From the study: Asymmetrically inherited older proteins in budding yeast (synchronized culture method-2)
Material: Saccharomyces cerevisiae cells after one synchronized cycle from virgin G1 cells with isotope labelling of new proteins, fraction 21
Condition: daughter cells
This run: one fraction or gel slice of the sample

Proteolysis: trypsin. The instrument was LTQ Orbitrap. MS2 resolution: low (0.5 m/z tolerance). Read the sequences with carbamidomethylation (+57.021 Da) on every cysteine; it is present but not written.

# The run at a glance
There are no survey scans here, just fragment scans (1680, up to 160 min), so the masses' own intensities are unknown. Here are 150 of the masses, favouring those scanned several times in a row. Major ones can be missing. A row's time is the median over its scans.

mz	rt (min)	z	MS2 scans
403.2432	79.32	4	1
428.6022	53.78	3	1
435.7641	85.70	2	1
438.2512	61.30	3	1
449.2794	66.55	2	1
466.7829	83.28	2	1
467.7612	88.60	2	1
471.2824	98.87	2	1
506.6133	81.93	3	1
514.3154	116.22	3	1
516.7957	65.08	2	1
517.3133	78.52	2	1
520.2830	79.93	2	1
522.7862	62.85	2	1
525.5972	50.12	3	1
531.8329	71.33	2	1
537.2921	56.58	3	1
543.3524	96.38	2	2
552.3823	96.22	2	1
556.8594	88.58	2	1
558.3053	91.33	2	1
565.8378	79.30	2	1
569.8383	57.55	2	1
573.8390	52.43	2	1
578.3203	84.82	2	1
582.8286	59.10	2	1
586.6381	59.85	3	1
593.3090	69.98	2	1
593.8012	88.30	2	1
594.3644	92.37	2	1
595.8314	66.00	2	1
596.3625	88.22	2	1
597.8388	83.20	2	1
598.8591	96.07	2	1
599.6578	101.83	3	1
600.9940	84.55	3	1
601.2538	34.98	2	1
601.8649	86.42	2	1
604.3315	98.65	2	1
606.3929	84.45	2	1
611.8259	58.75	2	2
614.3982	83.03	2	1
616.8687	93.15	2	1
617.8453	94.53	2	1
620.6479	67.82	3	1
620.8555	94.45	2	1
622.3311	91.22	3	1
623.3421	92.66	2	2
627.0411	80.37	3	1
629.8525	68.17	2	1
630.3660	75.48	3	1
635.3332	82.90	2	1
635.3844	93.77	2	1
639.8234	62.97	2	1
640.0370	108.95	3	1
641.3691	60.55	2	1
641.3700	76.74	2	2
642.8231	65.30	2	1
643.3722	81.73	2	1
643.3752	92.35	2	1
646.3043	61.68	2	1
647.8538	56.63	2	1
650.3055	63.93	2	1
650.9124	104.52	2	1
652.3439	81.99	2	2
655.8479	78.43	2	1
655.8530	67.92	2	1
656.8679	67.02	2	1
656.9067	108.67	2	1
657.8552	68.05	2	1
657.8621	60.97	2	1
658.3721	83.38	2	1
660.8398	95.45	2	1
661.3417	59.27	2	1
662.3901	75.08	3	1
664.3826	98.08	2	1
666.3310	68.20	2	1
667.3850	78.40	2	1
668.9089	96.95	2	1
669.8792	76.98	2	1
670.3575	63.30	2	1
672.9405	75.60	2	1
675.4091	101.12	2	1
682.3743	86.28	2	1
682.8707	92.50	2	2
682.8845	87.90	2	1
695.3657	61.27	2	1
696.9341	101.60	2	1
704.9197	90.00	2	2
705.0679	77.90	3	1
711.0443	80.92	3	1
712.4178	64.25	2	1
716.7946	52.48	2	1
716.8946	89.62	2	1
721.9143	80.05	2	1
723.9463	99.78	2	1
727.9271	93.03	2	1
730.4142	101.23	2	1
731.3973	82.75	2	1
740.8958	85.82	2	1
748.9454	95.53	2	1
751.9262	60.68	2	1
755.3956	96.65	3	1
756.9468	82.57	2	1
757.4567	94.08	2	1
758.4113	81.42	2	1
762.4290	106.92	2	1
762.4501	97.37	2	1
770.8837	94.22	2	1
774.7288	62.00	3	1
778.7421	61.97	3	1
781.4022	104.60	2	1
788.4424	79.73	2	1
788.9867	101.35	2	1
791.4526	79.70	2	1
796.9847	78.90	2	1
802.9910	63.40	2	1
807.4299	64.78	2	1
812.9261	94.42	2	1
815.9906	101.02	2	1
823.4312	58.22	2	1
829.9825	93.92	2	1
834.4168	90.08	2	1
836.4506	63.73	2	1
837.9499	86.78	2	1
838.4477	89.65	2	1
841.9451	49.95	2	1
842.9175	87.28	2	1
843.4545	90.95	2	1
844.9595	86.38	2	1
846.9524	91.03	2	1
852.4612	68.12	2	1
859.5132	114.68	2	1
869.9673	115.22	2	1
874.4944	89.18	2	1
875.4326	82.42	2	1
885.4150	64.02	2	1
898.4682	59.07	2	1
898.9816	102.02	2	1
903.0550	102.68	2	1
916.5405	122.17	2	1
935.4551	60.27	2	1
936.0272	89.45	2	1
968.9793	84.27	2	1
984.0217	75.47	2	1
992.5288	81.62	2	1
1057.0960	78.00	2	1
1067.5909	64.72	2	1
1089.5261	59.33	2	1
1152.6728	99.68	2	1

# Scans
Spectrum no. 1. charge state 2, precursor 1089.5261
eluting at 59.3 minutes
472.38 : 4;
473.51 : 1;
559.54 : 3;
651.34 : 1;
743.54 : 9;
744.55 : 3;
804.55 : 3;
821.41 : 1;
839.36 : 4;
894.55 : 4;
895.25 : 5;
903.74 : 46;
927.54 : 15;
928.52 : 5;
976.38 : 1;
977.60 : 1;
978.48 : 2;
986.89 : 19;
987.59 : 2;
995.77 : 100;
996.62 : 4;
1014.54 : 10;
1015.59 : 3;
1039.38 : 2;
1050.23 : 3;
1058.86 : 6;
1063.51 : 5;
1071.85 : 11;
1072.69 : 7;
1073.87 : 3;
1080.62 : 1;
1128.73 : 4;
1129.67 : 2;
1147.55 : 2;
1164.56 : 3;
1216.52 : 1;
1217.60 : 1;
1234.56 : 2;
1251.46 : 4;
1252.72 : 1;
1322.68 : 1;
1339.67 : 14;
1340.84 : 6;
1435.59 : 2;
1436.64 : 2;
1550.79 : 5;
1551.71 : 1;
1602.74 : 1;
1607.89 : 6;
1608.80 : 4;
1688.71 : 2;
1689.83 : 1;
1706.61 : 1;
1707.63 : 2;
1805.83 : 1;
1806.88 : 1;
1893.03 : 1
Peptide candidates:
#1 TSPSPTGPNPNNSPSPSSPISR | 99%
Explained peaks: {"472.38": "y4", "473.51": "y4 isotope", "559.54": "y5", "743.54": "y7", "744.55": "y7 isotope", "804.55": "y16++", "839.36": "b9", "894.55": "y18-H2O++", "903.74": "y18++", "927.54": "y9", "928.52": "y9 isotope", "986.89": "y20-H2O++ or y20-NH3++", "995.77": "y20++", "1014.54": "y10", "1015.59": "y10 isotope", "1128.73": "y11", "1129.67": "y11 isotope", "1164.56": "b12", "1251.46": "b13", "1339.67": "y13", "1340.84": "y13 isotope", "1436.64": "y14-NH3", "1550.79": "y15", "1551.71": "y15 isotope", "1607.89": "y16", "1608.80": "y16 isotope"}

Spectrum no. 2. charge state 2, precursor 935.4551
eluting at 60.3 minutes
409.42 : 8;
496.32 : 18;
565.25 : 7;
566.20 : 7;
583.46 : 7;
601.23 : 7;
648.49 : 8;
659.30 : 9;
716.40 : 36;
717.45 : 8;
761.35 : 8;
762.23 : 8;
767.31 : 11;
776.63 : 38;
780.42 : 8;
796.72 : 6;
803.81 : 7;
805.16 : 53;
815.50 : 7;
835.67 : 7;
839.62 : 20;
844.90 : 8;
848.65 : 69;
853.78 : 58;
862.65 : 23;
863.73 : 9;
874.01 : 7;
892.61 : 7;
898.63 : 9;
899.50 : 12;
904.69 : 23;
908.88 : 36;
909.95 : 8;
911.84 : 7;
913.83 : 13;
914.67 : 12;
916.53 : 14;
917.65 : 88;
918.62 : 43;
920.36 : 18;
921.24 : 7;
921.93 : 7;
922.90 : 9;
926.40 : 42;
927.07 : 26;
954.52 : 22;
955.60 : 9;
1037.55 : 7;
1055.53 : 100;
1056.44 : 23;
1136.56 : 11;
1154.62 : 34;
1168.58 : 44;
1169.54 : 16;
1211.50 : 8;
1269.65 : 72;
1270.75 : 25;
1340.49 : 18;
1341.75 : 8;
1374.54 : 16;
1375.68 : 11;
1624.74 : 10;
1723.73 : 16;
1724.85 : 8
Peptide candidates:
#1 SSSGPNATITTHGYSYVK | 99%
Explained peaks: {"409.42": "y3", "496.32": "y4", "583.46": "b7-H2O", "601.23": "b7", "659.30": "y5", "716.40": "y6", "717.45": "y6 isotope", "776.63": "y14++", "805.16": "y15++", "815.50": "b9", "839.62": "y16-H2O++", "848.65": "y16++", "862.65": "b17++", "899.50": "b10-NH3", "916.53": "b10", "926.40": "prec-H2O++", "954.52": "y8", "955.60": "y8 isotope", "1037.55": "y9-H2O", "1055.53": "y9", "1056.44": "y9 isotope", "1136.56": "b12-H2O", "1154.62": "b12", "1168.58": "y10", "1169.54": "y10 isotope", "1211.50": "b13", "1269.65": "y11", "1270.75": "y11 isotope", "1374.54": "b14", "1375.68": "b14 isotope", "1624.74": "b16", "1723.73": "b17", "1724.85": "b17 isotope"}

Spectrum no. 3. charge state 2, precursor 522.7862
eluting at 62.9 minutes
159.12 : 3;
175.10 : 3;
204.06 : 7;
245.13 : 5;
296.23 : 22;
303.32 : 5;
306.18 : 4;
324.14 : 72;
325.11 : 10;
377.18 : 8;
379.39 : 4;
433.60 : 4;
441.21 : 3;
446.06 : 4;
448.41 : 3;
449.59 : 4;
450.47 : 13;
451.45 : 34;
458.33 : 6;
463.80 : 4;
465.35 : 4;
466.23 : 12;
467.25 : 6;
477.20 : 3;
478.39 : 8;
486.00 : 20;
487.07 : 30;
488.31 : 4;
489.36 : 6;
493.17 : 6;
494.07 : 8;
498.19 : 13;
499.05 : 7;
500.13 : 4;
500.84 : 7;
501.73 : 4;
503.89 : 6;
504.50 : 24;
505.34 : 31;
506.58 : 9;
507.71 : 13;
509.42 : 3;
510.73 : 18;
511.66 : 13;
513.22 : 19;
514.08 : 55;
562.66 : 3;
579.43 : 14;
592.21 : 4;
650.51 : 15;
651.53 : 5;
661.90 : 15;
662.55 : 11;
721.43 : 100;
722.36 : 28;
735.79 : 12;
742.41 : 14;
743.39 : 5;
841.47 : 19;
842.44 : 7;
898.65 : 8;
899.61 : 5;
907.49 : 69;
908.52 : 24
Peptide candidates:
#1 HWAAIYVGK | 99%
Explained peaks: {"159.12": "W immonium", "204.06": "y2", "296.23": "a2", "303.32": "y3", "306.18": "b2-H2O", "324.14": "b2", "377.18": "b3-H2O", "466.23": "b4 or y4", "514.08": "prec-H2O++", "579.43": "y5", "650.51": "y6", "651.53": "y6 isotope", "721.43": "y7", "722.36": "y7 isotope", "742.41": "b6", "743.39": "b6 isotope", "841.47": "b7", "842.44": "b7 isotope", "907.49": "y8", "908.52": "y8 isotope"}

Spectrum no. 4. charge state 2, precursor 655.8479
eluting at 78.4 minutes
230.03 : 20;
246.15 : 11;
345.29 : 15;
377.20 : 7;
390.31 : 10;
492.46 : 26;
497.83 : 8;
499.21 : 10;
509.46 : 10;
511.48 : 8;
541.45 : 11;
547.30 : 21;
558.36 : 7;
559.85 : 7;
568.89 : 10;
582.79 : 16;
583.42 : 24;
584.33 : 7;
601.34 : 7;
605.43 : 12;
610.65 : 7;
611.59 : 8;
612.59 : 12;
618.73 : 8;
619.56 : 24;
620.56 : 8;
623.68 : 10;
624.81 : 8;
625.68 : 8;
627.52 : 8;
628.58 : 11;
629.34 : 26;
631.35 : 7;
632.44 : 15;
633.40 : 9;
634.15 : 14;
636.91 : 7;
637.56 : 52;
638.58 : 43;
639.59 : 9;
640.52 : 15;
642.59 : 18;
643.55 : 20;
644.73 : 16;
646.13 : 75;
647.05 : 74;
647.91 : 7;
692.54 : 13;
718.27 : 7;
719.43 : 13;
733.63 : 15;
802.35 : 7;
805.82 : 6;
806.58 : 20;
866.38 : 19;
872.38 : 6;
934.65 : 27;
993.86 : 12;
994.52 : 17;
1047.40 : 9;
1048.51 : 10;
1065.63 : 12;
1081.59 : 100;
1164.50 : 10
Peptide candidates:
#1 TQFQNSLFVAR | 99%
Explained peaks: {"230.03": "b2", "246.15": "y2", "345.29": "y3", "377.20": "b3", "492.46": "y4", "541.45": "y9++", "601.34": "b5-H2O", "605.43": "y5", "619.56": "b5", "620.56": "b5 isotope", "692.54": "y6", "802.35": "b7-NH3", "806.58": "y7", "934.65": "y8", "1065.63": "b9", "1081.59": "y9"}

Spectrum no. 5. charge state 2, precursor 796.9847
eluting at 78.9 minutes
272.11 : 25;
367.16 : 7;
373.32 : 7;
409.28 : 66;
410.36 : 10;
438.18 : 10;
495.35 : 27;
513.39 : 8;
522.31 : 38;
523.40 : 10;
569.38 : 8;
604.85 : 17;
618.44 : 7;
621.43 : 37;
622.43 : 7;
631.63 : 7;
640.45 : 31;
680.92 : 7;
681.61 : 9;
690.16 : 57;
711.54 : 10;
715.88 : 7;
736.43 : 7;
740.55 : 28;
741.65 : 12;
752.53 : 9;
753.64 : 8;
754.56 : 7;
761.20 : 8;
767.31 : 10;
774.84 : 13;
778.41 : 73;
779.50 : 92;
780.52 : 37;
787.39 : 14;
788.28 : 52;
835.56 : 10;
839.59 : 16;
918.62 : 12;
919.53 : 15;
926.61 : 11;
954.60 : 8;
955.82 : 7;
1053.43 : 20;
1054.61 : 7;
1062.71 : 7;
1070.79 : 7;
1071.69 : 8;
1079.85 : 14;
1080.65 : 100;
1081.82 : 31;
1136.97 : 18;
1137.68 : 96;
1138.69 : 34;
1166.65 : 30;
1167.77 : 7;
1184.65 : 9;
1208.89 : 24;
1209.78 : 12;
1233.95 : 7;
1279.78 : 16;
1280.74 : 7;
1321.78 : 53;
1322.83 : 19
Peptide candidates:
#1 TIVAAGPGSVLVIHPR[Label:13C(6)] | 99%
Explained peaks: {"367.16": "b4-H2O", "438.18": "b5-H2O", "495.35": "b6-H2O", "513.39": "b6", "569.38": "y11++", "604.85": "y12++", "640.45": "y13++", "680.92": "y14-H2O++", "690.16": "y14++", "736.43": "b9-H2O", "740.55": "y6", "741.65": "y6 isotope", "788.28": "prec-H2O++", "835.56": "b10-H2O", "839.59": "y7", "926.61": "y8", "1062.71": "y10-H2O", "1080.65": "y10", "1081.82": "y10 isotope", "1137.68": "y11", "1138.69": "y11 isotope", "1208.89": "y12", "1209.78": "y12 isotope", "1279.78": "y13", "1280.74": "y13 isotope"}

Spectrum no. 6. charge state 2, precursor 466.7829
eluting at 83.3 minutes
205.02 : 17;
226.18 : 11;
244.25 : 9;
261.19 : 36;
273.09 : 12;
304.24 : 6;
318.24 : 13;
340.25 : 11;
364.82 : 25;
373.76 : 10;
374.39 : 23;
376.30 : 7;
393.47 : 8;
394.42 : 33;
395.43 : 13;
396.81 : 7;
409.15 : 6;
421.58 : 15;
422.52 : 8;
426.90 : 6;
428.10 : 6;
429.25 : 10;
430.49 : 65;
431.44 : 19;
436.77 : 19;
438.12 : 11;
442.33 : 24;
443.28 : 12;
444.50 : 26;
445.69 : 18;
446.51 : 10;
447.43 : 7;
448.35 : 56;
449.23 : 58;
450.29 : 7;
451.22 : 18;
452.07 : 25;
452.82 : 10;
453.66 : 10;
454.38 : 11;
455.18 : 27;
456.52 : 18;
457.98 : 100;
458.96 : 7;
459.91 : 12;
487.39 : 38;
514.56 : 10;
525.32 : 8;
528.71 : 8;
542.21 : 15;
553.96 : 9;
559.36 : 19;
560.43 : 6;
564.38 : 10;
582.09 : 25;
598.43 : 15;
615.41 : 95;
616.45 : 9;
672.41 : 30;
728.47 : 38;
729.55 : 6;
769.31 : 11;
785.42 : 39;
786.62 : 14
Peptide candidates:
#1 FGIQLLNK | 99%
Explained peaks: {"205.02": "b2", "244.25": "y4++ or y2-NH3", "261.19": "y2", "318.24": "b3", "364.82": "y6++", "374.39": "y3", "393.47": "y7++", "429.25": "b4-NH3", "457.98": "prec-H2O++", "487.39": "y4", "559.36": "b5", "560.43": "b5 isotope", "615.41": "y5", "616.45": "y5 isotope", "672.41": "b6", "728.47": "y6", "729.55": "y6 isotope", "785.42": "y7"}

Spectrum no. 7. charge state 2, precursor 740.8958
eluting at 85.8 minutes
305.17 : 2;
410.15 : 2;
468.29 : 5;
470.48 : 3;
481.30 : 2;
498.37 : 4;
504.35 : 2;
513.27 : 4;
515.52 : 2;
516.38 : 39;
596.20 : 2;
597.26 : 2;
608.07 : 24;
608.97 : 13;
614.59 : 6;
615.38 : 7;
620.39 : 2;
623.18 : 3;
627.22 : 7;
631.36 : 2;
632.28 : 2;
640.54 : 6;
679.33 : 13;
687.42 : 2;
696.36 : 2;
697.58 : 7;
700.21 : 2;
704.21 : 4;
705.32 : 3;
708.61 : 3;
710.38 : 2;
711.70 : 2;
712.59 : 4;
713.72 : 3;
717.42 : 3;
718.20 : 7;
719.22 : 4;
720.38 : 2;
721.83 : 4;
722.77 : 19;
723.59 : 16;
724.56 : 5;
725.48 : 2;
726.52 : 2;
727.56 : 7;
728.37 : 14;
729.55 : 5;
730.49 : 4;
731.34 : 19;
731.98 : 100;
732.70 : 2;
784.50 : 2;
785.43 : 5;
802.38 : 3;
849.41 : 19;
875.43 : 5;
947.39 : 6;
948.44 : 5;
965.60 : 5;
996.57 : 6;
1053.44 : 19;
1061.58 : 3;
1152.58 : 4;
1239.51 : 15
Peptide candidates:
#1 QISVGFIGYPNTGK | 99%
Explained peaks: {"305.17": "y3", "410.15": "b4-H2O", "468.29": "b5-NH3", "516.38": "y5", "615.38": "b6-NH3", "620.39": "y12++", "632.28": "b6", "679.33": "y6", "717.42": "a7", "728.37": "b7-NH3", "729.55": "b7-NH3 isotope", "731.98": "prec-H2O++", "784.50": "b8-H2O", "785.43": "b8-NH3", "802.38": "b8", "849.41": "y8", "947.39": "b9-H2O", "965.60": "b9", "996.57": "y9", "1053.44": "y10", "1152.58": "y11", "1239.51": "y12"}

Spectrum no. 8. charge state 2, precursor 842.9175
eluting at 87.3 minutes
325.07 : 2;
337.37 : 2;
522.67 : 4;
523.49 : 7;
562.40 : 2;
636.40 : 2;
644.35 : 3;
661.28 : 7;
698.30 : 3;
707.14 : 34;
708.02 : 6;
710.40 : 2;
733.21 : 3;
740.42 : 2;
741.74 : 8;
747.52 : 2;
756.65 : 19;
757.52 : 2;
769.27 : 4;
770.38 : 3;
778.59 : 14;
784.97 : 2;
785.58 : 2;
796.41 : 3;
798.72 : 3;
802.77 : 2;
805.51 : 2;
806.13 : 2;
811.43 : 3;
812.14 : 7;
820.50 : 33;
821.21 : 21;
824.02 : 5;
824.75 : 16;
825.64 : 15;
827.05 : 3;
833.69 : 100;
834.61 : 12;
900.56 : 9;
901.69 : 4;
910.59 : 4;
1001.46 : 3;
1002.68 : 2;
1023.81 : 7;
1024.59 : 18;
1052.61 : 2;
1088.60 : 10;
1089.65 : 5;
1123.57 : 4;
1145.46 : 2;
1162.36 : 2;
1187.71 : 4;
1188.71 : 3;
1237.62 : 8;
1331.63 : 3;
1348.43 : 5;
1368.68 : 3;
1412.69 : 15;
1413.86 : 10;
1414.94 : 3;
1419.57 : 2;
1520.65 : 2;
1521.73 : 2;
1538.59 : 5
Peptide candidates:
#1 TTNMNVNNCIWALK[Label:13C(6)] | 99%
Explained peaks: {"337.37": "y3", "523.49": "y4", "636.40": "y5", "644.35": "b6-NH3", "661.28": "b6", "741.74": "y12++", "778.59": "y6-H2O", "796.41": "y6", "833.69": "prec-H2O++", "910.59": "y7", "1024.59": "y8", "1123.57": "y9", "1145.46": "b10-NH3", "1162.36": "b10", "1237.62": "y10", "1331.63": "b11-NH3", "1348.43": "b11", "1368.68": "y11", "1419.57": "b12"}

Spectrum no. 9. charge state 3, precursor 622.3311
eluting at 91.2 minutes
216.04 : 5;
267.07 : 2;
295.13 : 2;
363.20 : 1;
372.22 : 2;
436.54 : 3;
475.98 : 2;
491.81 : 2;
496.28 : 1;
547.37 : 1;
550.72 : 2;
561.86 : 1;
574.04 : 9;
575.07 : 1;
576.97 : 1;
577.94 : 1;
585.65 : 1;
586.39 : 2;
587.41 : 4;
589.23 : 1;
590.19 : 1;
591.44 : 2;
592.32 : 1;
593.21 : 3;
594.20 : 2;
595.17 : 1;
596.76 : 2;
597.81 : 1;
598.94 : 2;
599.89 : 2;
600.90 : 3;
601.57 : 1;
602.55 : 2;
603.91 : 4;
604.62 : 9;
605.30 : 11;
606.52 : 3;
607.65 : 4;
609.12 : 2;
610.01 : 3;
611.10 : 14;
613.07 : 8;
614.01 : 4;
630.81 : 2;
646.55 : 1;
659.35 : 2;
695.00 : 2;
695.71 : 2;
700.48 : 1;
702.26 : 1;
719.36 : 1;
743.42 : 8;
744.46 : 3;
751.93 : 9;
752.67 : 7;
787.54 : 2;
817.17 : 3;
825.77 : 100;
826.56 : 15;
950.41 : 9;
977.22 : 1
Peptide candidates:
#1 SQFNELFQKPVCLVR | 99%
Explained peaks: {"216.04": "b2", "436.54": "y7++", "574.04": "y9++", "695.00": "y11++", "743.42": "y6", "744.46": "y6 isotope", "751.93": "y12++", "787.54": "b13-H2O++", "825.77": "y13++"}

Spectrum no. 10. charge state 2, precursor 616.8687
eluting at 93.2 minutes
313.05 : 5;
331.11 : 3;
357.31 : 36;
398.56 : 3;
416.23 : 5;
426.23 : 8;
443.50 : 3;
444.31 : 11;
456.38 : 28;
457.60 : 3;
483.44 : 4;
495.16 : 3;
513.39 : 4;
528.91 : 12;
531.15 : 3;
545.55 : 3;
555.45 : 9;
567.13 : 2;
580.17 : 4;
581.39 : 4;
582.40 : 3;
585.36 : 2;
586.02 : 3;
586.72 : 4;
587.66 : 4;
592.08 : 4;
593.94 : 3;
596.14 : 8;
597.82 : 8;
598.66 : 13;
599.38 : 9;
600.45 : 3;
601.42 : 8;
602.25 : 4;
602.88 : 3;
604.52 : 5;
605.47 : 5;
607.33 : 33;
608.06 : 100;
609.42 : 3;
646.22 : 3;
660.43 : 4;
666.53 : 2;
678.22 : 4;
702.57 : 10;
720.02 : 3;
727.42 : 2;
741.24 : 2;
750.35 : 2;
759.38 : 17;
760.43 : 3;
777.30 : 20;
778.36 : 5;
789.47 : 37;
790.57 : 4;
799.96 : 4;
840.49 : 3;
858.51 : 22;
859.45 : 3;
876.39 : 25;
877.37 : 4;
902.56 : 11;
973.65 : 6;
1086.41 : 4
Peptide candidates:
#1 TGTAISFVVPLK | 99%
Explained peaks: {"331.11": "b4", "357.31": "y3", "416.23": "a5", "426.23": "b5-H2O", "444.31": "b5", "456.38": "y4", "513.39": "b6-H2O", "528.91": "y10-H2O++", "555.45": "y5", "608.06": "prec-H2O++", "660.43": "b7-H2O", "702.57": "y6", "759.38": "b8-H2O", "760.43": "b8-H2O isotope", "777.30": "b8", "778.36": "b8 isotope", "789.47": "y7", "790.57": "y7 isotope", "858.51": "b9-H2O", "859.45": "b9-H2O isotope", "876.39": "b9", "877.37": "b9 isotope", "902.56": "y8"}

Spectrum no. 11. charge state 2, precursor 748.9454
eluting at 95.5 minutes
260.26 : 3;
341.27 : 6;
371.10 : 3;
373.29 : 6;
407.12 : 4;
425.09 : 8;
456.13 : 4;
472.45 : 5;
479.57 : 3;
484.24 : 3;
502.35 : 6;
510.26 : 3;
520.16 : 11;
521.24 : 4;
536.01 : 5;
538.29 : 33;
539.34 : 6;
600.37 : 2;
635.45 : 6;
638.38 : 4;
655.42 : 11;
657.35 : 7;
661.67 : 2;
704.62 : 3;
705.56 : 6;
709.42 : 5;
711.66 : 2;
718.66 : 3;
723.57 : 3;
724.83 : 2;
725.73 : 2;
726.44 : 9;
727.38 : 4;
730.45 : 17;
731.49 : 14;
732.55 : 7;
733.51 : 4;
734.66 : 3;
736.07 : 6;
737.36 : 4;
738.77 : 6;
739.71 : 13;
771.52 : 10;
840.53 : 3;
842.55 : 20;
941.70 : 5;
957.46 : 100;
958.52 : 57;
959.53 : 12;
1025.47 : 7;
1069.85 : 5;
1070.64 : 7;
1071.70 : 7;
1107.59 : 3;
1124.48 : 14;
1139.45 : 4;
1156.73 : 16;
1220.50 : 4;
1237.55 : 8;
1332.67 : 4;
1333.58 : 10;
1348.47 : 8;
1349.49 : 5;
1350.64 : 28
Peptide candidates:
#1 NLISQVANGQVLIK | 99%
Explained peaks: {"260.26": "y2", "341.27": "b3", "373.29": "y3", "472.45": "y4", "538.29": "b5-H2O", "600.37": "y5", "635.45": "y12++", "638.38": "b6-NH3", "655.42": "b6", "657.35": "y6", "709.42": "b7-NH3", "726.44": "b7", "727.38": "b7 isotope", "739.71": "prec-H2O++", "771.52": "y7", "840.53": "b8", "842.55": "y8", "941.70": "y9", "1025.47": "b10", "1107.59": "b11-NH3", "1124.48": "b11", "1156.73": "y11", "1220.50": "b12-NH3", "1237.55": "b12", "1332.67": "b13-H2O", "1333.58": "b13-NH3", "1350.64": "b13"}

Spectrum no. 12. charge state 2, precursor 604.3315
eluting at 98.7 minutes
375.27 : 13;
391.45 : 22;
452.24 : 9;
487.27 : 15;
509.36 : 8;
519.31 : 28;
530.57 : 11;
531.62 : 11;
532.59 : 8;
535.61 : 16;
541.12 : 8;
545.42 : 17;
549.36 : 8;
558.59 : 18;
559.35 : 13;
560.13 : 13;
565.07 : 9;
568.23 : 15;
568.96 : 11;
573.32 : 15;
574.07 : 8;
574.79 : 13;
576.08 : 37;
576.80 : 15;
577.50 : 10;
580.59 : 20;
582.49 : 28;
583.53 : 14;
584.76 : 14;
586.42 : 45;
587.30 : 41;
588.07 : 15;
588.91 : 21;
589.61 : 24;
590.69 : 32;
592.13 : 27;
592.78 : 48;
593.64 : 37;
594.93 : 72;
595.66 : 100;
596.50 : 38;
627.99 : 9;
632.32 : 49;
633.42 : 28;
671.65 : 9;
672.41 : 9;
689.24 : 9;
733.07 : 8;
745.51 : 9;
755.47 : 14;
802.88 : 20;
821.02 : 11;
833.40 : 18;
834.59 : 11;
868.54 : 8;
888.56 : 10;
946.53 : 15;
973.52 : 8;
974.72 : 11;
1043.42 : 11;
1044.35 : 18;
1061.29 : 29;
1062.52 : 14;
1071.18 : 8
Peptide candidates:
#1 FSNNILQMLK | 99%
Explained peaks: {"487.27": "y8++", "519.31": "y4", "576.08": "b5", "595.66": "prec-H2O++", "632.32": "y5", "689.24": "b6", "745.51": "y6", "973.52": "y8", "1043.42": "b9-H2O or y9-NH3"}

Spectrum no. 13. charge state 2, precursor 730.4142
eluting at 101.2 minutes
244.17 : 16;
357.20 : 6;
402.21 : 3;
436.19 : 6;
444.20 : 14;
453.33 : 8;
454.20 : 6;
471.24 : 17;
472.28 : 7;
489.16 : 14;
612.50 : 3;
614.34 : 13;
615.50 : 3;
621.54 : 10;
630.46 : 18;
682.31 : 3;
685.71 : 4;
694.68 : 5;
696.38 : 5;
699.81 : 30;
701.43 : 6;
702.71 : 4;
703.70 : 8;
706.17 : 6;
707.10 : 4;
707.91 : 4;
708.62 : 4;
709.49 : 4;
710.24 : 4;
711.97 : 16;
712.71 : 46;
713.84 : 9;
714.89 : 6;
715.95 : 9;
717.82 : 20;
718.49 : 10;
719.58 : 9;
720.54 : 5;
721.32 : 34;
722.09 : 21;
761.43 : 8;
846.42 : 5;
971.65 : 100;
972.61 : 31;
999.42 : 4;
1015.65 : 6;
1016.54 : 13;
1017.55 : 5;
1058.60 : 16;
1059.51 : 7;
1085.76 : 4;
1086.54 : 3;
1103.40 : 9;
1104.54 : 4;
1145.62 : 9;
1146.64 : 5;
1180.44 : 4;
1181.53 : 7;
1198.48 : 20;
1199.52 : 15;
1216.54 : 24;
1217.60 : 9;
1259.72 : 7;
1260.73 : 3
Peptide candidates:
#1 SLNSSPLFGLSIPK | 99%
Explained peaks: {"244.17": "y2", "357.20": "y3", "402.21": "b4", "444.20": "y4", "471.24": "b5-H2O", "489.16": "b5", "614.34": "y6", "615.50": "y6 isotope", "621.54": "y12-H2O++", "630.46": "y12++", "682.31": "b7-NH3", "721.32": "prec-H2O++", "761.43": "y7", "846.42": "b8", "971.65": "y9", "972.61": "y9 isotope", "999.42": "b10-NH3", "1016.54": "b10", "1017.55": "b10 isotope", "1058.60": "y10", "1059.51": "y10 isotope", "1103.40": "b11", "1104.54": "b11 isotope", "1145.62": "y11", "1146.64": "y11 isotope", "1216.54": "b12", "1217.60": "b12 isotope", "1259.72": "y12", "1260.73": "y12 isotope"}

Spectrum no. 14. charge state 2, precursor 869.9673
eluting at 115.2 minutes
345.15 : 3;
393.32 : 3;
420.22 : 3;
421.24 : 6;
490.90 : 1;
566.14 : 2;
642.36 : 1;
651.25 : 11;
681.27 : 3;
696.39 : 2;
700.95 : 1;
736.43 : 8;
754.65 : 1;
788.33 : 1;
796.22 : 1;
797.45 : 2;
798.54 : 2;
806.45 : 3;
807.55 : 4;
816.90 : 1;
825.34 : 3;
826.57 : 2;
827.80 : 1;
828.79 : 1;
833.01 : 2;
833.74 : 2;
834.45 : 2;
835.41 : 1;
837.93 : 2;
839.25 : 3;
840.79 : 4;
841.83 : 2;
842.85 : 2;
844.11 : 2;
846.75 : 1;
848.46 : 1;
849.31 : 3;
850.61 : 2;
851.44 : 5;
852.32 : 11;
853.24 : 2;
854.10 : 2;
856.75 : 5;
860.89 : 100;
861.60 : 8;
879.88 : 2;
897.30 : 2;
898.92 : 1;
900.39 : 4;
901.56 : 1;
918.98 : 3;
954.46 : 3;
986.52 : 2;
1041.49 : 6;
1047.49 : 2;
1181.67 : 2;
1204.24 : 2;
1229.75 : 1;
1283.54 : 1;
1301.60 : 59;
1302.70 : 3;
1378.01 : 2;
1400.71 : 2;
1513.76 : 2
Peptide candidates:
#1 QPLVPYSFAPFFPTK | 99%
Explained peaks: {"345.15": "y3", "420.22": "b4-H2O", "421.24": "b4-NH3", "651.25": "y11++", "681.27": "b6-NH3", "736.43": "y6", "860.89": "prec-H2O++", "954.46": "y8", "986.52": "b9-NH3", "1041.49": "y9", "1301.60": "y11", "1302.70": "y11 isotope", "1513.76": "y13"}

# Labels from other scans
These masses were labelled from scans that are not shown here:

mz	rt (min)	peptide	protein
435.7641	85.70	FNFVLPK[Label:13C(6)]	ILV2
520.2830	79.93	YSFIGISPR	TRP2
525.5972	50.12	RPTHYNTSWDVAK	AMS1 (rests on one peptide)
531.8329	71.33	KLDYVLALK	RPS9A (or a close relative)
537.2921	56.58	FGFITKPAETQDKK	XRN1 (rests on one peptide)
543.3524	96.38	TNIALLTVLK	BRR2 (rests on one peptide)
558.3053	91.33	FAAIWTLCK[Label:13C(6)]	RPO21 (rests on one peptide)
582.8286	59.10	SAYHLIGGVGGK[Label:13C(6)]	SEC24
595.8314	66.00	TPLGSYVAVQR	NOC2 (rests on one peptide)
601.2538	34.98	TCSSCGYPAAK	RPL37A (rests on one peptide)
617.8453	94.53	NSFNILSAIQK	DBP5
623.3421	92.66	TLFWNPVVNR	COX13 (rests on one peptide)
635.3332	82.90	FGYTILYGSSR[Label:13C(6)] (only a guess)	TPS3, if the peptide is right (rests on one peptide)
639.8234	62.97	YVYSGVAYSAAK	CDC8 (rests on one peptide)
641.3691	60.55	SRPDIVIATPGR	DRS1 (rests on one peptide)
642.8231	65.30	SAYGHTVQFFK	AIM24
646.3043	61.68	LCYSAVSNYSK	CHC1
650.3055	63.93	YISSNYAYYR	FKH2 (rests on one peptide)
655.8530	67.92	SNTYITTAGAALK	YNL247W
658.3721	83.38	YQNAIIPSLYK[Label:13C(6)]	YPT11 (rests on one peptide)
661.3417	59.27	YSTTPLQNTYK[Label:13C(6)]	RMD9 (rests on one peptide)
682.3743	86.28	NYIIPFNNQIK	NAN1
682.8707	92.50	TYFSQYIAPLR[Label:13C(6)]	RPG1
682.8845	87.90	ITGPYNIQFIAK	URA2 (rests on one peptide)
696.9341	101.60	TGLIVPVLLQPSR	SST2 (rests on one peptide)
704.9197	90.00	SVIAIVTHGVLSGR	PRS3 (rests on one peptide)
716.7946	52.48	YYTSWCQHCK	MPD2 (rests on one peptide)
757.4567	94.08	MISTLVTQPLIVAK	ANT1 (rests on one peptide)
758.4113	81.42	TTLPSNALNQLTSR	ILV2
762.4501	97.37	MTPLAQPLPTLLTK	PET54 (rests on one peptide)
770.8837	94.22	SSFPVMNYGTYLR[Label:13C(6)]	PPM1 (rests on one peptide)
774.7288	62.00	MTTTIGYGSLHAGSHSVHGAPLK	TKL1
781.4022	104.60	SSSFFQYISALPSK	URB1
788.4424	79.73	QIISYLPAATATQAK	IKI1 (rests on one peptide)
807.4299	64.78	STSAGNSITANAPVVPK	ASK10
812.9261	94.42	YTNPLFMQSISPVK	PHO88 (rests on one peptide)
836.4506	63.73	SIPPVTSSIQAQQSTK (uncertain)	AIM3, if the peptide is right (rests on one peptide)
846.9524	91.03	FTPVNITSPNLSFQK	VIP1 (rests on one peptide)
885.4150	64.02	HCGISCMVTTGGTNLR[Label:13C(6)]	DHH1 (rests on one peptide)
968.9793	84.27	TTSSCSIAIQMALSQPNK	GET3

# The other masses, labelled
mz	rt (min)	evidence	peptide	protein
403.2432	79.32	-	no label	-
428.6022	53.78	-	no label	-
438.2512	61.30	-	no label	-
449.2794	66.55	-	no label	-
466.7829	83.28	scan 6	FGIQLLNK	CLU1
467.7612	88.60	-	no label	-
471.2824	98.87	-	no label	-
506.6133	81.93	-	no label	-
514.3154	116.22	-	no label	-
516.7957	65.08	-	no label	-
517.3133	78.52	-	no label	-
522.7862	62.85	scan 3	HWAAIYVGK	FRS1
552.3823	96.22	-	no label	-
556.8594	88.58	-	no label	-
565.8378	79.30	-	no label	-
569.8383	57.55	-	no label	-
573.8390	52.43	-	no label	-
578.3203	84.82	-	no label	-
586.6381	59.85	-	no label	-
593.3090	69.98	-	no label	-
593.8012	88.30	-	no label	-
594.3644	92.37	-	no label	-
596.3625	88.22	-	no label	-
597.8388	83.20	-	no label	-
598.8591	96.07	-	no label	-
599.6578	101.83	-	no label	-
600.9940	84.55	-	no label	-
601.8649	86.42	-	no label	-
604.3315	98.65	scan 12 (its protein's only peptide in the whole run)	FSNNILQMLK	SEC18 (rests on one peptide)
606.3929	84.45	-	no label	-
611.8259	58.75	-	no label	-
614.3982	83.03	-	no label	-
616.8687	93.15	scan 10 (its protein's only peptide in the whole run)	TGTAISFVVPLK	DBP9 (rests on one peptide)
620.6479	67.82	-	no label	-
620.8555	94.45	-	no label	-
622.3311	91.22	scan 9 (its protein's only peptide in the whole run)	SQFNELFQKPVCLVR	RSM23 (rests on one peptide)
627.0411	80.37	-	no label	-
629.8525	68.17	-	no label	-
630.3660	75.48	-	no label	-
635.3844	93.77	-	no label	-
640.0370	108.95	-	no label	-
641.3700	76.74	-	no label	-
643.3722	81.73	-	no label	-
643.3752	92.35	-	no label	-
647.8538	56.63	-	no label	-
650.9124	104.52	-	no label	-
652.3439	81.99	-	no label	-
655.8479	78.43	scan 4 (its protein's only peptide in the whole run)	TQFQNSLFVAR	GAD1 (rests on one peptide)
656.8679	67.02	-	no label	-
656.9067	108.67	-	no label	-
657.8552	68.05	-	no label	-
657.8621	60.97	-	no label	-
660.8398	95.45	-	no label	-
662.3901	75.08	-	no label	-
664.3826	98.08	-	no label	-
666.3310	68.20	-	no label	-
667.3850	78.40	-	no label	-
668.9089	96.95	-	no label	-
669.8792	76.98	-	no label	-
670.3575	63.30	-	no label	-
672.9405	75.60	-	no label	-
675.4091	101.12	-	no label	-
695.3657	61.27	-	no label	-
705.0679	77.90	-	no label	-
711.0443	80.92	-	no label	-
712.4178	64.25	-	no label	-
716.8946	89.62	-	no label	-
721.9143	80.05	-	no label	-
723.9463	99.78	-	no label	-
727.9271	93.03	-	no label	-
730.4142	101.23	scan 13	SLNSSPLFGLSIPK	POL12
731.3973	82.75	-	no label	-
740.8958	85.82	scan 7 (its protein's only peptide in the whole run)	QISVGFIGYPNTGK	NOG2 (rests on one peptide)
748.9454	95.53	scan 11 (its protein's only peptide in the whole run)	NLISQVANGQVLIK	OST1 (rests on one peptide)
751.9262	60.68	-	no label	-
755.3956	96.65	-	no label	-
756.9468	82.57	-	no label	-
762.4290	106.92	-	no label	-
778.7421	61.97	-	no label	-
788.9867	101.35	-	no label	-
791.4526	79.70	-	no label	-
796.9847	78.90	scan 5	TIVAAGPGSVLVIHPR[Label:13C(6)]	COP1
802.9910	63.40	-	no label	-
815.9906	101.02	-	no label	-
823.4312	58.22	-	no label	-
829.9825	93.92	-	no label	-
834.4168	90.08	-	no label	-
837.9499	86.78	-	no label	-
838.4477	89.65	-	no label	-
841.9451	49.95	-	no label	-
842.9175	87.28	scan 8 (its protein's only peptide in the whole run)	TTNMNVNNCIWALK[Label:13C(6)]	RGR1 (rests on one peptide)
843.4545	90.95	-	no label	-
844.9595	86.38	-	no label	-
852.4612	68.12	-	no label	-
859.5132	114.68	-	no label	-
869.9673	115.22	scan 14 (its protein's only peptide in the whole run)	QPLVPYSFAPFFPTK	SEC63 (rests on one peptide)
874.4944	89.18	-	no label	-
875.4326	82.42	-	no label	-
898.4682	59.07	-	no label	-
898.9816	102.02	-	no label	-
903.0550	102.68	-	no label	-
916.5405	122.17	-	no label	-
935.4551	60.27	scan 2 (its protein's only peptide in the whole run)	SSSGPNATITTHGYSYVK	HBT1 (rests on one peptide)
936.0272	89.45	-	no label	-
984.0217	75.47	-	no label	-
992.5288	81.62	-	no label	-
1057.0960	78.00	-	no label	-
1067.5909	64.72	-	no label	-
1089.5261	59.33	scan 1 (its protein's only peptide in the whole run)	TSPSPTGPNPNNSPSPSSPISR	SEC16 (rests on one peptide)
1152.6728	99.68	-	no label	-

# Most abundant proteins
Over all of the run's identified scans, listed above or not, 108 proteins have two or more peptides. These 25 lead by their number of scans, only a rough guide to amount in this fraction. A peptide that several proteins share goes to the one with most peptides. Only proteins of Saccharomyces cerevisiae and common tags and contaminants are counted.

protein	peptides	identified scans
Fructose-bisphosphate aldolase (FBA1, P14540)	3	18
Fatty acid synthase subunit beta (FAS1, P07149)	7	9
Keratin, type II cytoskeletal 1 (KRT1, P04264, Homo sapiens), a common contaminant	6	9
Pyruvate decarboxylase isozyme 1 (PDC1, P06169)	4	9
Large ribosomal subunit protein uL11A (RPL12A, P0CX53)	3	9
Non-selective voltage-gated ion channel 1 (POR1, P04840)	4	8
Small ribosomal subunit protein uS2B (RPS0B, P46654) (or a close relative)	2	8
Large ribosomal subunit protein uL4A (RPL4A, P10664)	4	7
Protein SCP160 (SCP160, P06105)	5	6
Elongation factor 3A (YEF3, P16521)	4	6
Pyruvate kinase 1 (CDC19, P00549)	4	6
Histone H4 (HHF1, P02309)	4	5
Polyadenylate-binding protein, cytoplasmic and nuclear (PAB1, P04147)	4	5
Nucleolar pre-ribosomal-associated protein 1 (URB1, P34241)	3	5
SED5-binding protein 3 (SFB3, P38810)	3	5
Hexokinase-1 (HXK1, P04806)	2	5
Mannose-1-phosphate guanyltransferase (PSA1, P41940)	2	5
Large ribosomal subunit protein eL8A (RPL8A, P17076)	4	4
DNA-directed RNA polymerase II subunit RPB2 (RPB2, P08518)	4	4
Protein transport protein SEC23 (SEC23, P15303)	4	4
Isoleucine--tRNA ligase, cytoplasmic (ILS1, P09436)	4	4
Magnesium-activated aldehyde dehydrogenase, cytosolic (ALD6, P54115)	4	4
Pentafunctional AROM polypeptide (ARO1, P08566)	3	4
Eukaryotic translation initiation factor 3 subunit A (RPG1, P38249)	2	4
Oxysterol-binding protein homolog 4 (KES1, P35844)	2	4